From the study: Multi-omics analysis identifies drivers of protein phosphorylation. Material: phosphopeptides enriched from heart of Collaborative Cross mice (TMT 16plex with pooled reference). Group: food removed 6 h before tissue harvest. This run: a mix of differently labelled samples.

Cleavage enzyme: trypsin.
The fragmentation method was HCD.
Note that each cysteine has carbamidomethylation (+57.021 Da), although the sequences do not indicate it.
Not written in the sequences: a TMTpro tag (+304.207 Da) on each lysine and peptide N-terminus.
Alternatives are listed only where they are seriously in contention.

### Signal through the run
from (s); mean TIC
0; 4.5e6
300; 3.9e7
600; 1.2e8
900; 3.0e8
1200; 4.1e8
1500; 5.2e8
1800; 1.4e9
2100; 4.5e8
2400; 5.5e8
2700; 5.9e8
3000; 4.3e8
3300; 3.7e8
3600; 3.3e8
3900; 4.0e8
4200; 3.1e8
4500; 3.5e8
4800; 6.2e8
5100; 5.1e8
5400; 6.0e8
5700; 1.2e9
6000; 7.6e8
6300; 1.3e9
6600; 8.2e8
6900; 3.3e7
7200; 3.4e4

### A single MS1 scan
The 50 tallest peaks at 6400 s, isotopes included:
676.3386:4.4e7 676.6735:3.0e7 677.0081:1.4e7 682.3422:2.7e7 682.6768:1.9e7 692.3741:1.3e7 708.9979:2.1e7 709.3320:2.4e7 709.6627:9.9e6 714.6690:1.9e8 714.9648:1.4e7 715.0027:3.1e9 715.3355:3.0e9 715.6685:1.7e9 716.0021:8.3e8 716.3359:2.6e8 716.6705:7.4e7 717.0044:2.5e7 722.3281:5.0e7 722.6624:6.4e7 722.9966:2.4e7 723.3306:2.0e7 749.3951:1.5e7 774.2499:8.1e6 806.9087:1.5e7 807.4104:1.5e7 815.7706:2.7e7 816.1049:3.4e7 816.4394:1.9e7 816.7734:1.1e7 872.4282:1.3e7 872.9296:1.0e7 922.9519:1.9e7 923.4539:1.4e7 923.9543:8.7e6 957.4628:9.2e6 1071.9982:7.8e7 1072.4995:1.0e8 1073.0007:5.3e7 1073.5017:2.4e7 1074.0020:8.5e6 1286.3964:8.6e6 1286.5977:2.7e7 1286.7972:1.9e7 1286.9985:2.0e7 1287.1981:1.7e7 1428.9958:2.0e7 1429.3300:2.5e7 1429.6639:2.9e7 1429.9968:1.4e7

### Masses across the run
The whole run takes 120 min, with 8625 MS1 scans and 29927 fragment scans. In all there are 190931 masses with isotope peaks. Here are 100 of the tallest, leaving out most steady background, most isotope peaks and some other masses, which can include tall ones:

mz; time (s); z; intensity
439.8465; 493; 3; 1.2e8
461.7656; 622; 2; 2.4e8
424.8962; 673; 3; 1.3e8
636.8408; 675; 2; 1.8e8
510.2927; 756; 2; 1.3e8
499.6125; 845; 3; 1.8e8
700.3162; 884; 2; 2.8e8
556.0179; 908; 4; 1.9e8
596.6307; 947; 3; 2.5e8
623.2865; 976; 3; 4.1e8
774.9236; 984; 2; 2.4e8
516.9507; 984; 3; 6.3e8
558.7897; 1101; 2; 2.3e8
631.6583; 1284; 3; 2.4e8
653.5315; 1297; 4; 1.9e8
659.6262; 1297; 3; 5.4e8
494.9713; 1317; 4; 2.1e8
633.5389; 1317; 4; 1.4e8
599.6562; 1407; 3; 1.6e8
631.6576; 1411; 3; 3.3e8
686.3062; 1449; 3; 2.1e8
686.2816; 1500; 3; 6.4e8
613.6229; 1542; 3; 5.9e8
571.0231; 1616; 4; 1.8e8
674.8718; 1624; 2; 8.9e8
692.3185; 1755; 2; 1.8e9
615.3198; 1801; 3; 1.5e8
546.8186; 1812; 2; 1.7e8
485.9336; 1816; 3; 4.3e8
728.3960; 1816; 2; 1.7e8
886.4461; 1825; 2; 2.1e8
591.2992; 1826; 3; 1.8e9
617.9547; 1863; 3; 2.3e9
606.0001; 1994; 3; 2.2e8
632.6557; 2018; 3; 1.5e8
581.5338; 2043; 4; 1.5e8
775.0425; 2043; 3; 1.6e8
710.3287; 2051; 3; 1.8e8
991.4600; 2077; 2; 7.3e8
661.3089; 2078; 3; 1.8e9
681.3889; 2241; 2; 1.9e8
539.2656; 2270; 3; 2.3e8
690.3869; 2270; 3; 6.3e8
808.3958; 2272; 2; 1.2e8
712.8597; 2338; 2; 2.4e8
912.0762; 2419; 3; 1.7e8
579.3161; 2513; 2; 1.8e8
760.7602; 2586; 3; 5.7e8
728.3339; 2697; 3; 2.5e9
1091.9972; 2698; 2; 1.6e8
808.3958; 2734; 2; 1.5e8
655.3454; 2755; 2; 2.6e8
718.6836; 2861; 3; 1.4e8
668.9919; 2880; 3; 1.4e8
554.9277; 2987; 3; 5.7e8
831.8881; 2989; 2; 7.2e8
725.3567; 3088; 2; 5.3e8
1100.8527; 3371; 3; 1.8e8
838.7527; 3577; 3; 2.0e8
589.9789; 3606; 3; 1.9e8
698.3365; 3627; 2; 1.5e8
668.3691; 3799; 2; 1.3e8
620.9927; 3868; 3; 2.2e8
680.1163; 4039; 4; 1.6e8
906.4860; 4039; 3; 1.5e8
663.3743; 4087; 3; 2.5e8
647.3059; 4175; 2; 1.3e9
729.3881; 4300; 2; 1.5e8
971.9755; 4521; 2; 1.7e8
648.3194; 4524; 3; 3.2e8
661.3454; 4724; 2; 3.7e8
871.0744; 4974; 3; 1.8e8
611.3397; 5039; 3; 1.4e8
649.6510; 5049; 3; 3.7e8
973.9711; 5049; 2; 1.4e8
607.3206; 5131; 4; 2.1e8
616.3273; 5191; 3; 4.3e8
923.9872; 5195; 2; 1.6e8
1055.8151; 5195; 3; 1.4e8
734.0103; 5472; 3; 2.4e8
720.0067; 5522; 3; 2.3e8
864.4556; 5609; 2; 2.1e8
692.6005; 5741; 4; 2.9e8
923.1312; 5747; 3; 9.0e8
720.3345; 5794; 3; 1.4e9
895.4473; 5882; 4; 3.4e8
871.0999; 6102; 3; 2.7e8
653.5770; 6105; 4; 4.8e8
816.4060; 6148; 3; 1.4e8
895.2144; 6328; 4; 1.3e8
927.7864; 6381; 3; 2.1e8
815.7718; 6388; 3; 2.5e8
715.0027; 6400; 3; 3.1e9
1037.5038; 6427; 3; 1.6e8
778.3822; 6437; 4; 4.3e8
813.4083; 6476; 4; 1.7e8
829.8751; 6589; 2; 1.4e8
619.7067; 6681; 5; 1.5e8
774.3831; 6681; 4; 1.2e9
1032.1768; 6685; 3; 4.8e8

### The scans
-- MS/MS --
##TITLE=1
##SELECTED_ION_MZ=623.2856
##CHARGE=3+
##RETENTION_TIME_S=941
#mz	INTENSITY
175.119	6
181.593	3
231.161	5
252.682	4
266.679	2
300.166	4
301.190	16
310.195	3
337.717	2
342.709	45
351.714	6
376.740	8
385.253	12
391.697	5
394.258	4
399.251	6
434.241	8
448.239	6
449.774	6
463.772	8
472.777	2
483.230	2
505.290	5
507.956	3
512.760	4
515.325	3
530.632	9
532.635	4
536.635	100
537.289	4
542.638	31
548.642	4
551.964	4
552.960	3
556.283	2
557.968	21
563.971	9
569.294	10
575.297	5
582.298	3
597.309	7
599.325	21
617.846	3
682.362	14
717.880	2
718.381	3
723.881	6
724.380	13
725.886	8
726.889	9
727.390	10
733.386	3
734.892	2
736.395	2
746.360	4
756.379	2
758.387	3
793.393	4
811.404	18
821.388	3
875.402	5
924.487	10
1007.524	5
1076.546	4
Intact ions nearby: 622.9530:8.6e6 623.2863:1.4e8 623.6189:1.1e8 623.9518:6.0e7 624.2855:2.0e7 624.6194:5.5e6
Matches: {"RAS[Phospho]T[Phospho]IEM[Oxidation]PQQAR": "99%"}
Peak labels:
- 599.33: y5
- 811.40: y7-64
- 301.19: b3-98^2
- 682.36: y6-64
- 924.49: y8-64
- 175.12: y1
- 448.24: b5-98^2
- 391.70: b4-98^2
- 231.16: b1^2
- 875.40: y7
- 300.17: y5^2
- 512.76: b6-98^2
- 746.36: y6
- 582.30: y5-17
- 515.33: b2-17
- 266.68: b2^2

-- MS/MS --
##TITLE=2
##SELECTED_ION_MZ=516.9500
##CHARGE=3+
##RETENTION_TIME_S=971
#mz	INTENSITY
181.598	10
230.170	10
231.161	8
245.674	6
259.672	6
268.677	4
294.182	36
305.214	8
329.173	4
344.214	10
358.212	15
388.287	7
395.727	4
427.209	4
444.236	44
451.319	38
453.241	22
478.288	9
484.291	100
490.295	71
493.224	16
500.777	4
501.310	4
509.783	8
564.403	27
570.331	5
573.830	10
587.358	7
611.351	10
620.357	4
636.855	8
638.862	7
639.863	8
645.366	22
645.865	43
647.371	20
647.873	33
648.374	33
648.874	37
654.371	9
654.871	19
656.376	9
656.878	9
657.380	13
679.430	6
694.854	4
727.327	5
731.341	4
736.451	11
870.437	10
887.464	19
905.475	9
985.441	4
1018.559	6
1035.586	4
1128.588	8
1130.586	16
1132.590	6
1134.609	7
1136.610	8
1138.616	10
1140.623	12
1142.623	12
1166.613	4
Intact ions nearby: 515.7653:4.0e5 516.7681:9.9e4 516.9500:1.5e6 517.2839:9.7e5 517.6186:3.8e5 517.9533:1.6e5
Matches: {"RGS[Phospho]QGDIK": "99%"}
Peak labels:
- 484.29: p-98^3
- 444.24: b6-98^2
- 451.32: y1
- 294.18: b3-98^2
- 564.40: y2
- 887.46: b6-98
- 493.22: b6^2
- 358.21: b4-98^2
- 736.45: y4
- 305.21: whole tag
- 231.16: b1^2
- 587.36: b3-98
- 679.43: y3
- 259.67: b2^2
- 500.78: b7-98^2
- 501.31: b2-17
- 985.44: b6

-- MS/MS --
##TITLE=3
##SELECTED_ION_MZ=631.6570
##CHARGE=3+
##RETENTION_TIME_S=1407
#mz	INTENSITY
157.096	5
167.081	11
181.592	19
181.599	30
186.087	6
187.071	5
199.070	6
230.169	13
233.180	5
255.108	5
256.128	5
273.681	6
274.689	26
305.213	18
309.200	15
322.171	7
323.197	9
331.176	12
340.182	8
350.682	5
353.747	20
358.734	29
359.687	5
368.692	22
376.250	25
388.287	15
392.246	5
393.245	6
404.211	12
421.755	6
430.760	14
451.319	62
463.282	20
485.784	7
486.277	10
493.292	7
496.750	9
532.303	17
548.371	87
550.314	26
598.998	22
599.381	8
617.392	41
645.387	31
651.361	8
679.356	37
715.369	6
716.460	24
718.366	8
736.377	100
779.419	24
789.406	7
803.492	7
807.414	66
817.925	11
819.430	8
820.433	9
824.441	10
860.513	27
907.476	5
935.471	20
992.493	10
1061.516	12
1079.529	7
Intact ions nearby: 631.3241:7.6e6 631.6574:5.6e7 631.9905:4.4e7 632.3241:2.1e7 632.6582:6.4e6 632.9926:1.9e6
Matches: {"ASSEGAQGSVS[Phospho]PK": "99%"}
Peak labels:
- 736.38: b5
- 548.37: y2
- 807.41: b6
- 451.32: y1
- 617.39: y3-98
- 679.36: b4
- 358.73: y4-98^2
- 860.51: y6-98
- 274.69: y2^2
- 550.31: b3
- 376.25: b1
- 716.46: y4-98
- 779.42: a6
- 599.00: p-98^3
- 463.28: b2
- 935.47: b7
- 305.21: whole tag
- 532.30: b3-18
- 309.20: y3-98^2
- 430.76: y6-98^2
- 1061.52: b9-18
- 992.49: b8
- 718.37: b5-18
- 651.36: a4
- 789.41: b6-18
- 803.49: y5-98
- 1079.53: b9
- 186.09: int. QG
- 715.37: y3
- 907.48: a7
- 187.07: int. EG

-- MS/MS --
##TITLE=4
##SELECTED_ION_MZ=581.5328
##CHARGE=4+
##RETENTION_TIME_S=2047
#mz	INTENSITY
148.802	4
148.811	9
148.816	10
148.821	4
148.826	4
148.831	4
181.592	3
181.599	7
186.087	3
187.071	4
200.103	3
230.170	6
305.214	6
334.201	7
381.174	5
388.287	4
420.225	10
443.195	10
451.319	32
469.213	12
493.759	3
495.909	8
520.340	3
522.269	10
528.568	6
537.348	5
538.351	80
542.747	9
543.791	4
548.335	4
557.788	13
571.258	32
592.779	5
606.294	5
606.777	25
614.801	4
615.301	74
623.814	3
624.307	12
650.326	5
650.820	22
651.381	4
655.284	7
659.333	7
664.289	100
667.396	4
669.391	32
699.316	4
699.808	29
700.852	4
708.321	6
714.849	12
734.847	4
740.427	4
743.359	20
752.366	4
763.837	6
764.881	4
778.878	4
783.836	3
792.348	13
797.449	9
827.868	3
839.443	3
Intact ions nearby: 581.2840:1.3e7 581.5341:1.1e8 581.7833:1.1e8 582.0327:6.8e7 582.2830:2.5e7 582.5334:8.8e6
Matches: {"RHS[Phospho]GDFGADAQGAMSK": "99%"}
Peak labels:
- 664.29: b9^2
- 538.35: y2
- 615.30: b9-98^2
- 669.39: y3
- 571.26: b7^2
- 451.32: y1
- 699.81: b10^2
- 606.78: b8^2
- 650.82: b10-98^2
- 743.36: b12-98^2
- 792.35: b12^2
- 557.79: b8-98^2
- 469.21: b5^2
- 714.85: b11-98^2
- 443.20: b9^3
- 522.27: b7-98^2
- 420.23: b5-98^2
- 797.45: y5
- 542.75: b6^2
- 334.20: b3-98^2
- 655.28: b9-18^2
- 528.57: b12^3
- 763.84: b11^2
- 305.21: whole tag
- 381.17: b7^3
- 778.88: b13-98^2
- 187.07: int. AD
- 651.38: y3-18
- 667.40: b3-98
- 740.43: y4
- 186.09: int. QG
- 493.76: b6-98^2
- 783.84: b12-17^2
- 520.34: y2-18
- 827.87: b13^2
- 200.10: int. AQ
- 839.44: b5-98

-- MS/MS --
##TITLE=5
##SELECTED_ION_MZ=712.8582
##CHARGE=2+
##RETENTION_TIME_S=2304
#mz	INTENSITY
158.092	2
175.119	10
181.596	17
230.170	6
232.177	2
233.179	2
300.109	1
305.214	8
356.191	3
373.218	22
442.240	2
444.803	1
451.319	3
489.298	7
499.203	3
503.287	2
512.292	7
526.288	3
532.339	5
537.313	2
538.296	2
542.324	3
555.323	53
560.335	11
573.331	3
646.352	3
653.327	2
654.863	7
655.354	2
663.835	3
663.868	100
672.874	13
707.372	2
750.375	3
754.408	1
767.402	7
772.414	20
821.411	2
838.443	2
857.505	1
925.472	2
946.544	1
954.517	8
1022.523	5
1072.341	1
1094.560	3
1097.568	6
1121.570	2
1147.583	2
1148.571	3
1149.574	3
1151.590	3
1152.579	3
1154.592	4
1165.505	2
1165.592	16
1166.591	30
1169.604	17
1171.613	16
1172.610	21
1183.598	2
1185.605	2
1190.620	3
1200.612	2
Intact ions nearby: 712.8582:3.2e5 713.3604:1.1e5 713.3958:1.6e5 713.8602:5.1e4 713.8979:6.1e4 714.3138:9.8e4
Matches: {"PSAPDLS[Phospho]PTR": "99%"}
Peak labels:
- 663.87: p-98^2
- 555.32: y5-98
- 373.22: y3
- 772.41: b5
- 560.34: b3
- 175.12: y1
- 954.52: b7-98
- 305.21: whole tag
- 767.40: y7-98
- 489.30: b2
- 532.34: a3
- 542.32: b3-18
- 356.19: y3-17
- 838.44: y8-98
- 442.24: y4-98
- 925.47: y9-98
- 158.09: y1-17
- 754.41: b5-18

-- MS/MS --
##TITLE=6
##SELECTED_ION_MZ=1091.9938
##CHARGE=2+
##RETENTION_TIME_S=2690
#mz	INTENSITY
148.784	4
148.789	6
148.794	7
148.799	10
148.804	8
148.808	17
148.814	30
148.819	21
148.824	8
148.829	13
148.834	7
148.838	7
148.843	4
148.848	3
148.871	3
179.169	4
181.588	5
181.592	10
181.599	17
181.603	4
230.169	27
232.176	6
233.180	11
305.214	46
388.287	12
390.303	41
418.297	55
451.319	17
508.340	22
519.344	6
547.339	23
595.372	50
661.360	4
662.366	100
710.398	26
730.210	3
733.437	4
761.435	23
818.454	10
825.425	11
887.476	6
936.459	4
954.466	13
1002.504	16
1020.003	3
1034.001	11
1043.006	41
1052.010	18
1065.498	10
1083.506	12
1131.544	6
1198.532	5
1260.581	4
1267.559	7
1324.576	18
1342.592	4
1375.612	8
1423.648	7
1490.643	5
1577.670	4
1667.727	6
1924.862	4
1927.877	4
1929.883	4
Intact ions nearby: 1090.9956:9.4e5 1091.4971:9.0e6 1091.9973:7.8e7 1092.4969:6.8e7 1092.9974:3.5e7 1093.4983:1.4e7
Matches: {"IEDVGS[Phospho]DEEDDSGK": "99%"}
Peak labels:
- 662.37: b3
- 418.30: b1
- 595.37: y3
- 305.21: whole tag
- 390.30: a1
- 1043.01: p-98^2
- 710.40: y4
- 547.34: b2
- 761.44: b4
- 508.34: y2
- 1324.58: y10-98
- 451.32: y1
- 1002.50: b7-98
- 954.47: y6
- 1083.51: y7
- 825.43: y5
- 1065.50: y7-18
- 818.45: b5
- 1375.61: b10-98
- 1423.65: y11-98
- 1267.56: y9-98
- 1667.73: y13-98
- 1131.54: b8-98
- 887.48: b6-98
- 519.34: a2
- 1198.53: y8
- 1490.64: b11-98
- 733.44: a4
- 1260.58: b9-98
- 936.46: y6-18
- 1577.67: b12-98

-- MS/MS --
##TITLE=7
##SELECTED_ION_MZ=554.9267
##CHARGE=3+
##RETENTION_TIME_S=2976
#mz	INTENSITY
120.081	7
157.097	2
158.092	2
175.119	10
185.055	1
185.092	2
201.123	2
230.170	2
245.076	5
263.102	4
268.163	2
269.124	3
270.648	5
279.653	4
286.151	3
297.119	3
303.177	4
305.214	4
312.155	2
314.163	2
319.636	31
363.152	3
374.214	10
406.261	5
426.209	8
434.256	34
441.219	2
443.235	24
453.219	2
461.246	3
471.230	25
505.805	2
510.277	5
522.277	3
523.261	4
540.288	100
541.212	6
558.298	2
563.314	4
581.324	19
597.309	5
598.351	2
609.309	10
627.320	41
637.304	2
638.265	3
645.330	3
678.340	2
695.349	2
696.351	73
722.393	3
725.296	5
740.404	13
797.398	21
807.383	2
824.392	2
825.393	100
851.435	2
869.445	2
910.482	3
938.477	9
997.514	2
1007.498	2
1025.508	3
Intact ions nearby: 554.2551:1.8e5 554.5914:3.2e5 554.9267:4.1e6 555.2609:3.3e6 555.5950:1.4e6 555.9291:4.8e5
Matches: {"EFDELSPS[Phospho]AQR": "99%"}
Peak labels:
- 540.29: y5-98
- 825.39: b4
- 696.35: b3
- 627.32: y6-98
- 434.26: b1
- 319.64: y5^2
- 443.24: y4-98
- 797.40: a4
- 581.32: b2
- 740.40: y7-98
- 374.21: y3
- 175.12: y1
- 938.48: b5
- 120.08: immonium F
- 541.21: y4
- 245.08: int. DE
- 725.30: y6
- 270.65: y5-98^2
- 406.26: a1
- 305.21: whole tag
- 303.18: y2
- 263.10: int. FD
- 563.31: b2-18
- 363.15: y6^2
- 910.48: a5
- 286.15: y2-17
- 1025.51: b6
- 638.27: y5
- 807.38: b4-18
- 1007.50: b6-18
- 869.45: y8-98
- 201.12: int. LS
- 185.09: int. SP
- 158.09: y1-17
- 678.34: b3-18
- 314.16: y6-98^2
- 157.10: int. SP-28
- 997.51: a6

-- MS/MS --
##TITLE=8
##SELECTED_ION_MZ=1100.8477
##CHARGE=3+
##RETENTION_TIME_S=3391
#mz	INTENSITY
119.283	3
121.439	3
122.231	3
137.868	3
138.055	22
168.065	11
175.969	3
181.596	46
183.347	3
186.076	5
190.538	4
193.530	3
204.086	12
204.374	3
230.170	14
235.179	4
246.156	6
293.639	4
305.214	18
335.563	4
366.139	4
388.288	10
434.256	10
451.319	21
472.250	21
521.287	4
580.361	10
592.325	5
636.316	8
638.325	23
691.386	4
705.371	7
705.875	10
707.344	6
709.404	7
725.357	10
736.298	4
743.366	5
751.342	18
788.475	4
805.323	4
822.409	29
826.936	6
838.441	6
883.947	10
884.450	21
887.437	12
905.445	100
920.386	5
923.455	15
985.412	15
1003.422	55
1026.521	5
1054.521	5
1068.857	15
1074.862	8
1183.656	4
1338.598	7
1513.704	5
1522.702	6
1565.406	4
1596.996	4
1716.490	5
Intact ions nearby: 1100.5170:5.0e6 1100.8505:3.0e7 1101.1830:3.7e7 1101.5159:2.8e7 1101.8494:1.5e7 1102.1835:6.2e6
Matches: {"ESDDKPEIEDVGS[Phospho]DEEEEEK": "99%"}
Peak labels:
- 451.32: y1
- 751.34: b4
- 305.21: whole tag
- 580.36: y2
- 705.88: b7^2 isotope
- 883.95: b10^2
- 434.26: b1
- 636.32: b3
- 709.40: y3
- 705.37: b7^2
- 838.44: y4
- 592.33: b5^2
- 521.29: b2

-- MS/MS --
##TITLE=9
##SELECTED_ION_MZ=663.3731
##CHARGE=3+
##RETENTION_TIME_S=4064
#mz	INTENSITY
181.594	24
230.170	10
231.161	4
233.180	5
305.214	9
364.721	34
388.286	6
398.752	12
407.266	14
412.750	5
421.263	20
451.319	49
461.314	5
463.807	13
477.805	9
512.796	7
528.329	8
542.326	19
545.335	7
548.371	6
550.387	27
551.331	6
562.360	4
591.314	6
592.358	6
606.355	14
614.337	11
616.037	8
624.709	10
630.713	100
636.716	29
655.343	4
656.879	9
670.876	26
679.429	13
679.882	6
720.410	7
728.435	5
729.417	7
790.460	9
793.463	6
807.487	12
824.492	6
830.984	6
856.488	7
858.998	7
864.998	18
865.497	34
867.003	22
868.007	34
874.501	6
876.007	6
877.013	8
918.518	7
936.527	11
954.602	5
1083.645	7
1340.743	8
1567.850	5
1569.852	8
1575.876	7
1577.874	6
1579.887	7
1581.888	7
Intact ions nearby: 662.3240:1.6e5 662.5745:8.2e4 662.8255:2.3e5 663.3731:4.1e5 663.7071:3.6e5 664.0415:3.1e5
Matches: {"RTPS[Phospho]LLEQEVK": "99%"}
Peak labels:
- 630.71: p-98^3
- 451.32: y1
- 364.72: b4-98^2
- 550.39: y2
- 670.88: b9-98^2
- 421.26: b5-98^2
- 542.33: b7-98^2
- 606.36: b8-98^2
- 679.43: y3
- 807.49: y4
- 936.53: y5
- 477.81: b6-98^2
- 305.21: whole tag
- 790.46: y4-17
- 1340.74: b9-98
- 720.41: b10-98^2
- 918.52: y5-18
- 1083.65: b7-98
- 545.34: b2-17
- 591.31: b7^2
- 461.31: b1
- 728.44: b4-98
- 954.60: b6-98
- 231.16: b1^2
- 562.36: b2
- 655.34: b8^2

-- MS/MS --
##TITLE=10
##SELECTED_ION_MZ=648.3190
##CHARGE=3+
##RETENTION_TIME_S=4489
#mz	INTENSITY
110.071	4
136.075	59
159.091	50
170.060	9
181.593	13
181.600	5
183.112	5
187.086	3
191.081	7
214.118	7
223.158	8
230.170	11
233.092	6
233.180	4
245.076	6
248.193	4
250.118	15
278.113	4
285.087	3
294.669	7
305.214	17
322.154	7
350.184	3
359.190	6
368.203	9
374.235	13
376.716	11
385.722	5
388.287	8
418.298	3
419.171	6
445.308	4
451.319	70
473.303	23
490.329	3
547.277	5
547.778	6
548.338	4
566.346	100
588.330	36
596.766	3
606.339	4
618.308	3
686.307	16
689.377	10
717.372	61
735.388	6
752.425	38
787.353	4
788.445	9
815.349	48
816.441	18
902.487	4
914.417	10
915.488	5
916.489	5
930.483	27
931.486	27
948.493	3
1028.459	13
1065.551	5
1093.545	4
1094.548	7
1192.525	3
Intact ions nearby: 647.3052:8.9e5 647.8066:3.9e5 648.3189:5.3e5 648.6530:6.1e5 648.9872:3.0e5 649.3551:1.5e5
Matches: {"S[Phospho]VDEVNYWDK": "99%"}
Peak labels:
- 566.35: y2
- 451.32: y1
- 717.37: b4-98
- 136.08: immonium Y
- 159.09: immonium W
- 815.35: b4
- 752.43: y3
- 588.33: b3-98
- 931.49: b6-98 isotope
- 930.48: b6-98
- 473.30: b2-98
- 816.44: b5-98
- 305.21: whole tag
- 686.31: b3
- 250.12: int. NY-28
- 1028.46: b6
- 376.72: y3^2
- 914.42: b5
- 368.20: y3-17^2
- 214.12: int. VN
- 245.08: int. DE
- 915.49: y4
- 278.11: int. NY
- 787.35: a4
- 1093.55: b7-98
- 548.34: y2-18

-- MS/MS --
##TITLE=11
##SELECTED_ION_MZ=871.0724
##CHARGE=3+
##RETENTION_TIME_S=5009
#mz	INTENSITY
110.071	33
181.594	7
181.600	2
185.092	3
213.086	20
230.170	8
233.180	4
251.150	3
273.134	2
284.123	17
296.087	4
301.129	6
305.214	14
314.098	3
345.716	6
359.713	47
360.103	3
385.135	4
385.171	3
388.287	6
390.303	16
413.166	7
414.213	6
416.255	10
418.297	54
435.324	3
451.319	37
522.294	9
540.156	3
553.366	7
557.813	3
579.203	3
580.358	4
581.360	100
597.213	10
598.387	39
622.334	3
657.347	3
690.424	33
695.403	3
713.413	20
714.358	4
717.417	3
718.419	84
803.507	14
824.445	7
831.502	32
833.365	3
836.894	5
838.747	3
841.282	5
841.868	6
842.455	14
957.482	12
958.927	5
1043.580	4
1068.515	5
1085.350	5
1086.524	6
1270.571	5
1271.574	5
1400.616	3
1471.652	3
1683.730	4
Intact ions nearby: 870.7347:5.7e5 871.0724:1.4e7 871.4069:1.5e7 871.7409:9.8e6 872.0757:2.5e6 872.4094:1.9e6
Matches: {"IYHLPDAES[Phospho]DEDEDFK": "99%"}
Peak labels:
- 581.36: b2
- 718.42: b3
- 418.30: b1
- 359.71: b3^2
- 598.39: y2
- 451.32: y1
- 690.42: a3
- 110.07: immonium H
- 831.50: b4
- 713.41: y3
- 213.09: int. PD
- 284.12: int. PDA
- 390.30: a1
- 305.21: whole tag
- 803.51: a4
- 842.46: y4
- 957.48: y5
- 416.26: b4^2
- 522.29: b6^2
- 553.37: a2
- 824.45: y4-18
- 413.17: int. PDAE
- 1086.52: y6
- 841.87: y12-98^2
- 301.13: int. YH
- 414.21: int. YHL
- 1271.57: y8-98 isotope
- 1068.52: y6-18
- 1270.57: y8-98
- 714.36: b10-98^2
- 1043.58: b6
- 185.09: int. PD-28
- 251.15: int. HL
- 622.33: b8^2
- 557.81: b7^2
- 695.40: y3-18
- 360.10: int. DED
- 273.13: int. YH-28

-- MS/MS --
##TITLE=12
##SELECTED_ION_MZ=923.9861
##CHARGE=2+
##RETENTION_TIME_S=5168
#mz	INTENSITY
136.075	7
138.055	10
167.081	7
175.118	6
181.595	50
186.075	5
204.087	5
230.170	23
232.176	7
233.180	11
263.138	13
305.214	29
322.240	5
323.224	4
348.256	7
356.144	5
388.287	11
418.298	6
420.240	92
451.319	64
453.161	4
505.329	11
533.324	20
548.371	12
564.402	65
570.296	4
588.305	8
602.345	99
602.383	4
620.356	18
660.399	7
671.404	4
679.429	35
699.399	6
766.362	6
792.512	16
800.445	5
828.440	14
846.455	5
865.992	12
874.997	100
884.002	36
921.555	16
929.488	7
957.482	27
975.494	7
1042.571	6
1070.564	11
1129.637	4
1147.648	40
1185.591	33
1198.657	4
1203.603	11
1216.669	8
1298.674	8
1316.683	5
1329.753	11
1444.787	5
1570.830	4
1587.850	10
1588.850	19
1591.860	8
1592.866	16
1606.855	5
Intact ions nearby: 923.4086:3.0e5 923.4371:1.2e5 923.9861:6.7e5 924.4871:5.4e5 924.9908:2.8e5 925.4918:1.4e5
Matches: {"DIS[Phospho]PEEIDLK": "99%"}
Peak labels:
- 875.00: p-98^2
- 602.35: b3-98
- 420.24: b1
- 564.40: y2
- 451.32: y1
- 1147.65: y7
- 679.43: y3
- 1185.59: b8-98
- 305.21: whole tag
- 957.48: b6-98
- 533.32: b2
- 792.51: y4
- 921.56: y5
- 828.44: b5-98
- 1329.75: y9-98
- 1070.56: b7-98
- 505.33: a2
- 1298.67: b9-98
- 1216.67: y8-98
- 699.40: b4-98
- 356.14: int. PEE
- 1129.64: y7-18

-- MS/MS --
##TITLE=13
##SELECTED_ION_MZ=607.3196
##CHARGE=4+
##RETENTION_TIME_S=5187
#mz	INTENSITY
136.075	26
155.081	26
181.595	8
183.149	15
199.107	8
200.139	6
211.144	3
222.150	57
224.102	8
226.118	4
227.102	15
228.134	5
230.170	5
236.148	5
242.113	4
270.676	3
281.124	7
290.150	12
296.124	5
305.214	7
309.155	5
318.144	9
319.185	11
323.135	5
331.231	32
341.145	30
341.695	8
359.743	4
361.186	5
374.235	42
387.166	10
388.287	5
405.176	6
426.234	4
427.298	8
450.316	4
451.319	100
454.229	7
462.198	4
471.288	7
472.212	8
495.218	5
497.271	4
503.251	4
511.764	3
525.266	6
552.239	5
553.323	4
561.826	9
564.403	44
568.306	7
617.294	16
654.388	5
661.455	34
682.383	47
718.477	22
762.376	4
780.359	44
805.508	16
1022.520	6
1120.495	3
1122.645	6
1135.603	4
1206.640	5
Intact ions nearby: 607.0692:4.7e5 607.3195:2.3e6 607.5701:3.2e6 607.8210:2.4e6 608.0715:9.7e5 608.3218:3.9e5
Matches: {"S[Phospho]PPNPENIAPGYSGPLK": "99%"}
Peak labels:
- 451.32: y1
- 682.38: b4-98
- 780.36: b4
- 564.40: y2
- 661.46: y3
- 331.23: y3^2
- 341.15: int. NPE
- 136.08: immonium Y
- 155.08: int. PG
- 718.48: y4
- 805.51: y5
- 183.15: int. PL-28
- 227.10: int. PE
- 318.14: int. PGY
- 561.83: y8^2
- 199.11: int. PE-28
- 224.10: int. SGP-18
- 472.21: b1
- 305.21: whole tag
- 454.23: int. PENI
- 471.29: b2-98
- 525.27: int. PENIA
- 1122.65: y8
- 405.18: int. PGYS
- 1022.52: b7-98
- 200.14: int. NI-28
- 552.24: int. PNPEN
- 228.13: int. NI
- 1206.64: b9-98
- 309.16: int. PPN
- 323.14: int. NPE-18
- 1135.60: b8-98
- 462.20: int. PGYSG
- 226.12: int. APG
- 242.11: int. SGP
- 359.74: y4^2
- 211.14: int. PL
- 1120.50: b7

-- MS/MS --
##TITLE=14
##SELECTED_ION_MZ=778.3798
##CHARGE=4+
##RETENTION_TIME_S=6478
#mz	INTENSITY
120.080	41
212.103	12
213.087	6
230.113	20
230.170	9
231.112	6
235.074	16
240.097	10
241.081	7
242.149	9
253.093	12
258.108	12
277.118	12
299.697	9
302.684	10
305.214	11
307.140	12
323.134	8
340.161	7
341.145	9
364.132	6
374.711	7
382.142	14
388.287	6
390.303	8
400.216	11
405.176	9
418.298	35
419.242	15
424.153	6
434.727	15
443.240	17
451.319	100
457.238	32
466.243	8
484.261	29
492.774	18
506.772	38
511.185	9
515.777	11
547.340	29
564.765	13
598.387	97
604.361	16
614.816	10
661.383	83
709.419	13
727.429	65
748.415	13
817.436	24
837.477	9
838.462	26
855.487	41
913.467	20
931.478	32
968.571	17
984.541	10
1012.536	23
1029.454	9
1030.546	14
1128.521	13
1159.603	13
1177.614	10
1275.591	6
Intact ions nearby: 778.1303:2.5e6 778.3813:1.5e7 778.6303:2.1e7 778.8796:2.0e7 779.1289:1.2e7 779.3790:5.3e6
Matches: {"IEGGSS[Phospho]NVFSM[Oxidation]FEQTQIQEFK": "98%"}
Peak labels:
- 451.32: y1
- 598.39: y2
- 661.38: b4
- 727.43: y3
- 855.49: y4
- 120.08: immonium F
- 418.30: b1
- 931.48: b7-98
- 547.34: b2
- 838.46: y4-17
- 817.44: b6-98
- 230.11: int. QT
- 968.57: y5
- 235.07: int. SM[Oxidation]
- 604.36: b3
- 419.24: y4-18^2
- 382.14: int. FSM[Oxidation]
- 1030.55: b8-98
- 1128.52: b8
- 748.42: b5
- 709.42: y3-18
- 258.11: int. EQ
- 212.10: int. QT-18
- 277.12: int. FE
- 305.21: whole tag
- 240.10: int. EQ-18
- 1177.61: b9-98
- 242.15: int. QI
- 1029.45: b7
- 299.70: y2^2
- 511.19: int. SM[Oxidation]FE
- 837.48: y4-18
- 405.18: int. FEQ
- 390.30: a1
- 424.15: int. M[Oxidation]FE
- 364.13: int. FSM[Oxidation]-18
- 1275.59: b9

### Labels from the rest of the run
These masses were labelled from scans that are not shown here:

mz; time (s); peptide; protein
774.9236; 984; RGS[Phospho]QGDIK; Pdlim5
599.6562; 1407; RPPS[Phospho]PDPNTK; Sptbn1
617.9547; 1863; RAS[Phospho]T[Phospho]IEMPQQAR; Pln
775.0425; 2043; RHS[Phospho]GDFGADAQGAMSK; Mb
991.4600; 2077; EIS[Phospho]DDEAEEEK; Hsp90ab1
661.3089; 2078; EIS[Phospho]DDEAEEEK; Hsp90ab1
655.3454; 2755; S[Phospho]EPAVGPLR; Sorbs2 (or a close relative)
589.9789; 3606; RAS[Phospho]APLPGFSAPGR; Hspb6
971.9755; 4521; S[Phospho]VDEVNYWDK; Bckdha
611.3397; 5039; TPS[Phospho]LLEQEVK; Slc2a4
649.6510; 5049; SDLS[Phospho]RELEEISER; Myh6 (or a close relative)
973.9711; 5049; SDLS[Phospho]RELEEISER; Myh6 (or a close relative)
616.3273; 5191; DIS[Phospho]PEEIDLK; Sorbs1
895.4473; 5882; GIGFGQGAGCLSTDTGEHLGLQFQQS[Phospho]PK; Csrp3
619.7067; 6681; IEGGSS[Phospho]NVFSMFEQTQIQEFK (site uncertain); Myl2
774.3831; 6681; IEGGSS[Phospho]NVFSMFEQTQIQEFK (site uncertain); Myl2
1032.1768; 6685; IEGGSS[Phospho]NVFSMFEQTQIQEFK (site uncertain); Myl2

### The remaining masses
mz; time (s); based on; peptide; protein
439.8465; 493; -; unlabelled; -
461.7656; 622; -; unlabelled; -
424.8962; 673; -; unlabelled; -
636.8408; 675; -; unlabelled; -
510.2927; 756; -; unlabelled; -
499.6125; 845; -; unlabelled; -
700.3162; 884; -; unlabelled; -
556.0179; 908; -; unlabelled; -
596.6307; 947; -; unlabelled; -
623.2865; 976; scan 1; RAS[Phospho]T[Phospho]IEM[Oxidation]PQQAR; Pln
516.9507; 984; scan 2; RGS[Phospho]QGDIK; Pdlim5
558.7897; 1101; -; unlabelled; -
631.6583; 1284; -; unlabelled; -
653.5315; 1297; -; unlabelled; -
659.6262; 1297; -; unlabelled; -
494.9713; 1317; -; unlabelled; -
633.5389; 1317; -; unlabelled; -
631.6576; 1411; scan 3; ASSEGAQGSVS[Phospho]PK; Ldb3
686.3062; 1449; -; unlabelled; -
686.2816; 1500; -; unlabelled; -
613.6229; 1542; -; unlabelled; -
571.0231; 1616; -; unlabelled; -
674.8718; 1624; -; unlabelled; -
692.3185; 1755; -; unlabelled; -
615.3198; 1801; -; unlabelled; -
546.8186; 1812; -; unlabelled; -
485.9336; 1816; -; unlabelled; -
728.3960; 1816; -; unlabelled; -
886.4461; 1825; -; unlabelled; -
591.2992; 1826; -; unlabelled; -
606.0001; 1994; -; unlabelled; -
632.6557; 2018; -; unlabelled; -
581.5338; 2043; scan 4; RHS[Phospho]GDFGADAQGAMSK; Mb
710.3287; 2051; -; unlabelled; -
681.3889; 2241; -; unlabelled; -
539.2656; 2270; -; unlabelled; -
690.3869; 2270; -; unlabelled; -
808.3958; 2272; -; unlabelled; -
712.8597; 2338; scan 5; PSAPDLS[Phospho]PTR; Sorbs2 (or a close relative)
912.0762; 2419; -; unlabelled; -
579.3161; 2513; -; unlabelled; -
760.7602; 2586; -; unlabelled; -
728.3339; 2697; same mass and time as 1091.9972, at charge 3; IEDVGS[Phospho]DEEDDSGK; Hsp90ab1
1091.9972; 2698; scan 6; IEDVGS[Phospho]DEEDDSGK; Hsp90ab1
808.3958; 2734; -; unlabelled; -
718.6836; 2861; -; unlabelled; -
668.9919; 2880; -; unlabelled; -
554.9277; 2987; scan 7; EFDELSPS[Phospho]AQR; Atp2a2
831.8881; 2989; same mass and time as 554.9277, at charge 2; EFDELSPS[Phospho]AQR; Atp2a2
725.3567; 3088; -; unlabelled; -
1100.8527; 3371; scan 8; ESDDKPEIEDVGS[Phospho]DEEEEEK; Hsp90aa1
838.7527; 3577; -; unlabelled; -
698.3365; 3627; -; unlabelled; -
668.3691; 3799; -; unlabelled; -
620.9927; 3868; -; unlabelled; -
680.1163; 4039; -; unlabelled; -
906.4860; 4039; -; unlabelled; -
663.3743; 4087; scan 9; RTPS[Phospho]LLEQEVK; Slc2a4
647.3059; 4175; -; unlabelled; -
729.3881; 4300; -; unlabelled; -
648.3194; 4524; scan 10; S[Phospho]VDEVNYWDK; Bckdha
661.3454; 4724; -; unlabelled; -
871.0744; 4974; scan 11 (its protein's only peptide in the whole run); IYHLPDAES[Phospho]DEDEDFK; Septin2 (rests on one peptide)
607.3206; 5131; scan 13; S[Phospho]PPNPENIAPGYSGPLK; Myoz2
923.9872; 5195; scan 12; DIS[Phospho]PEEIDLK; Sorbs1
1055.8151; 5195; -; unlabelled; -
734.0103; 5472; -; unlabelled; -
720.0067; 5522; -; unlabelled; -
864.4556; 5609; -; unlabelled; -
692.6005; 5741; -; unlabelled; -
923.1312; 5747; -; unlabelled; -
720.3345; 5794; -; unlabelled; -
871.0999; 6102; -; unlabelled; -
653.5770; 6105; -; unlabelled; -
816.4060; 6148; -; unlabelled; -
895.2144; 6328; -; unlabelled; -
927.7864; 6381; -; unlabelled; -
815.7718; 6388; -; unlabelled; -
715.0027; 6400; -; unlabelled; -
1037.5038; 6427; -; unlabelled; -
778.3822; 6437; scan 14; IEGGSS[Phospho]NVFSM[Oxidation]FEQTQIQEFK; Myl2
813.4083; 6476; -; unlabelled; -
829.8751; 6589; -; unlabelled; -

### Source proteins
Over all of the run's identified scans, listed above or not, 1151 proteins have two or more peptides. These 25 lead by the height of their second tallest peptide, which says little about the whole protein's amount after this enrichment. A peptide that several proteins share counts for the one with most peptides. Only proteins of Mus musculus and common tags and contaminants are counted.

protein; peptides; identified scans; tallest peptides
Myosin-binding protein C, cardiac-type (Mybpc3, Q3UIK0); 20; 66; 9.0e8 4.8e8 4.0e7
Isoform 5 of Sorbin and SH3 domain-containing protein 2 (Sorbs2, Q3UTJ2-5); 23; 58; 2.6e8 2.4e8 3.0e7
Heat shock protein HSP 90-alpha (Hsp90aa1, P07901); 4; 8; 2.7e8 1.8e8 2.5e7
Heat shock protein HSP 90-beta (Hsp90ab1, P11499); 11; 33; 7.3e8 1.6e8 4.5e7
Solute carrier family 2, facilitated glucose transporter member 4 (Slc2a4, P14142); 5; 9; 2.5e8 1.4e8 4.5e6
Titin (Ttn, A2ASS6); 151; 311; 1.5e9 1.1e8 7.0e7
Tropomyosin alpha-1 chain (Tpm1, P58771); 21; 79; 1.4e9 7.9e7 4.2e7
Desmoplakin (Dsp, E9Q557); 18; 31; 8.0e7 7.4e7 6.2e6
Xin actin-binding repeat-containing protein 1 (Xirp1, O70373); 7; 16; 8.9e7 7.2e7 2.7e7
Myosin-6 (Myh6, Q02566); 89; 179; 1.4e8 6.3e7 2.2e7
Phospholamban (Pln, P61014); 3; 116; 2.3e9 6.2e7 1.2e6
Actin-binding LIM protein 1 (Ablim1, Q8K4G5); 21; 49; 1.0e8 5.0e7 2.3e7
Heat shock protein beta-6 (Hspb6, Q5EBG6); 4; 11; 1.9e8 5.0e7 1.9e7
Hemoglobin subunit beta-1 (Hbb-b1, P02088); 18; 59; 1.1e8 4.8e7 2.3e7
Vinculin (Vcl, Q64727); 10; 31; 8.3e7 4.7e7 4.6e7
Striated muscle-specific serine/threonine-protein kinase (Speg, Q62407); 41; 82; 1.1e8 4.5e7 2.4e7
Mitochondrial fission regulator 1-like (Mtfr1l, Q9CWE0); 2; 10; 1.1e8 4.4e7
Isoform 2 of Sarcalumenin (Srl, Q7TQ48-1); 14; 26; 8.3e7 4.2e7 2.7e6
AHNAK nucleoprotein (Ahnak, E9Q616); 50; 83; 1.0e8 3.9e7 3.2e7
ENH isoform 1e (Pdlim5, D9J302); 8; 16; 6.3e8 3.9e7 1.8e6
LIM domain-binding protein 3 (Ldb3, Q9JKS4); 9; 25; 3.3e8 3.8e7 1.3e7
Nascent polypeptide-associated complex subunit alpha, muscle-specific form (Naca, P70670); 52; 131; 8.3e7 3.7e7 3.0e7
Myosin regulatory light chain 2, ventricular/cardiac muscle isoform (Myl2, P51667); 17; 93; 1.2e9 3.3e7 7.6e6
Synaptopodin 2-like protein (Synpo2l, Q8BWB1); 20; 49; 3.3e7 3.0e7 2.7e7
Tensin-1 (Tns1, E9Q0S6); 40; 78; 5.3e7 2.9e7 2.8e7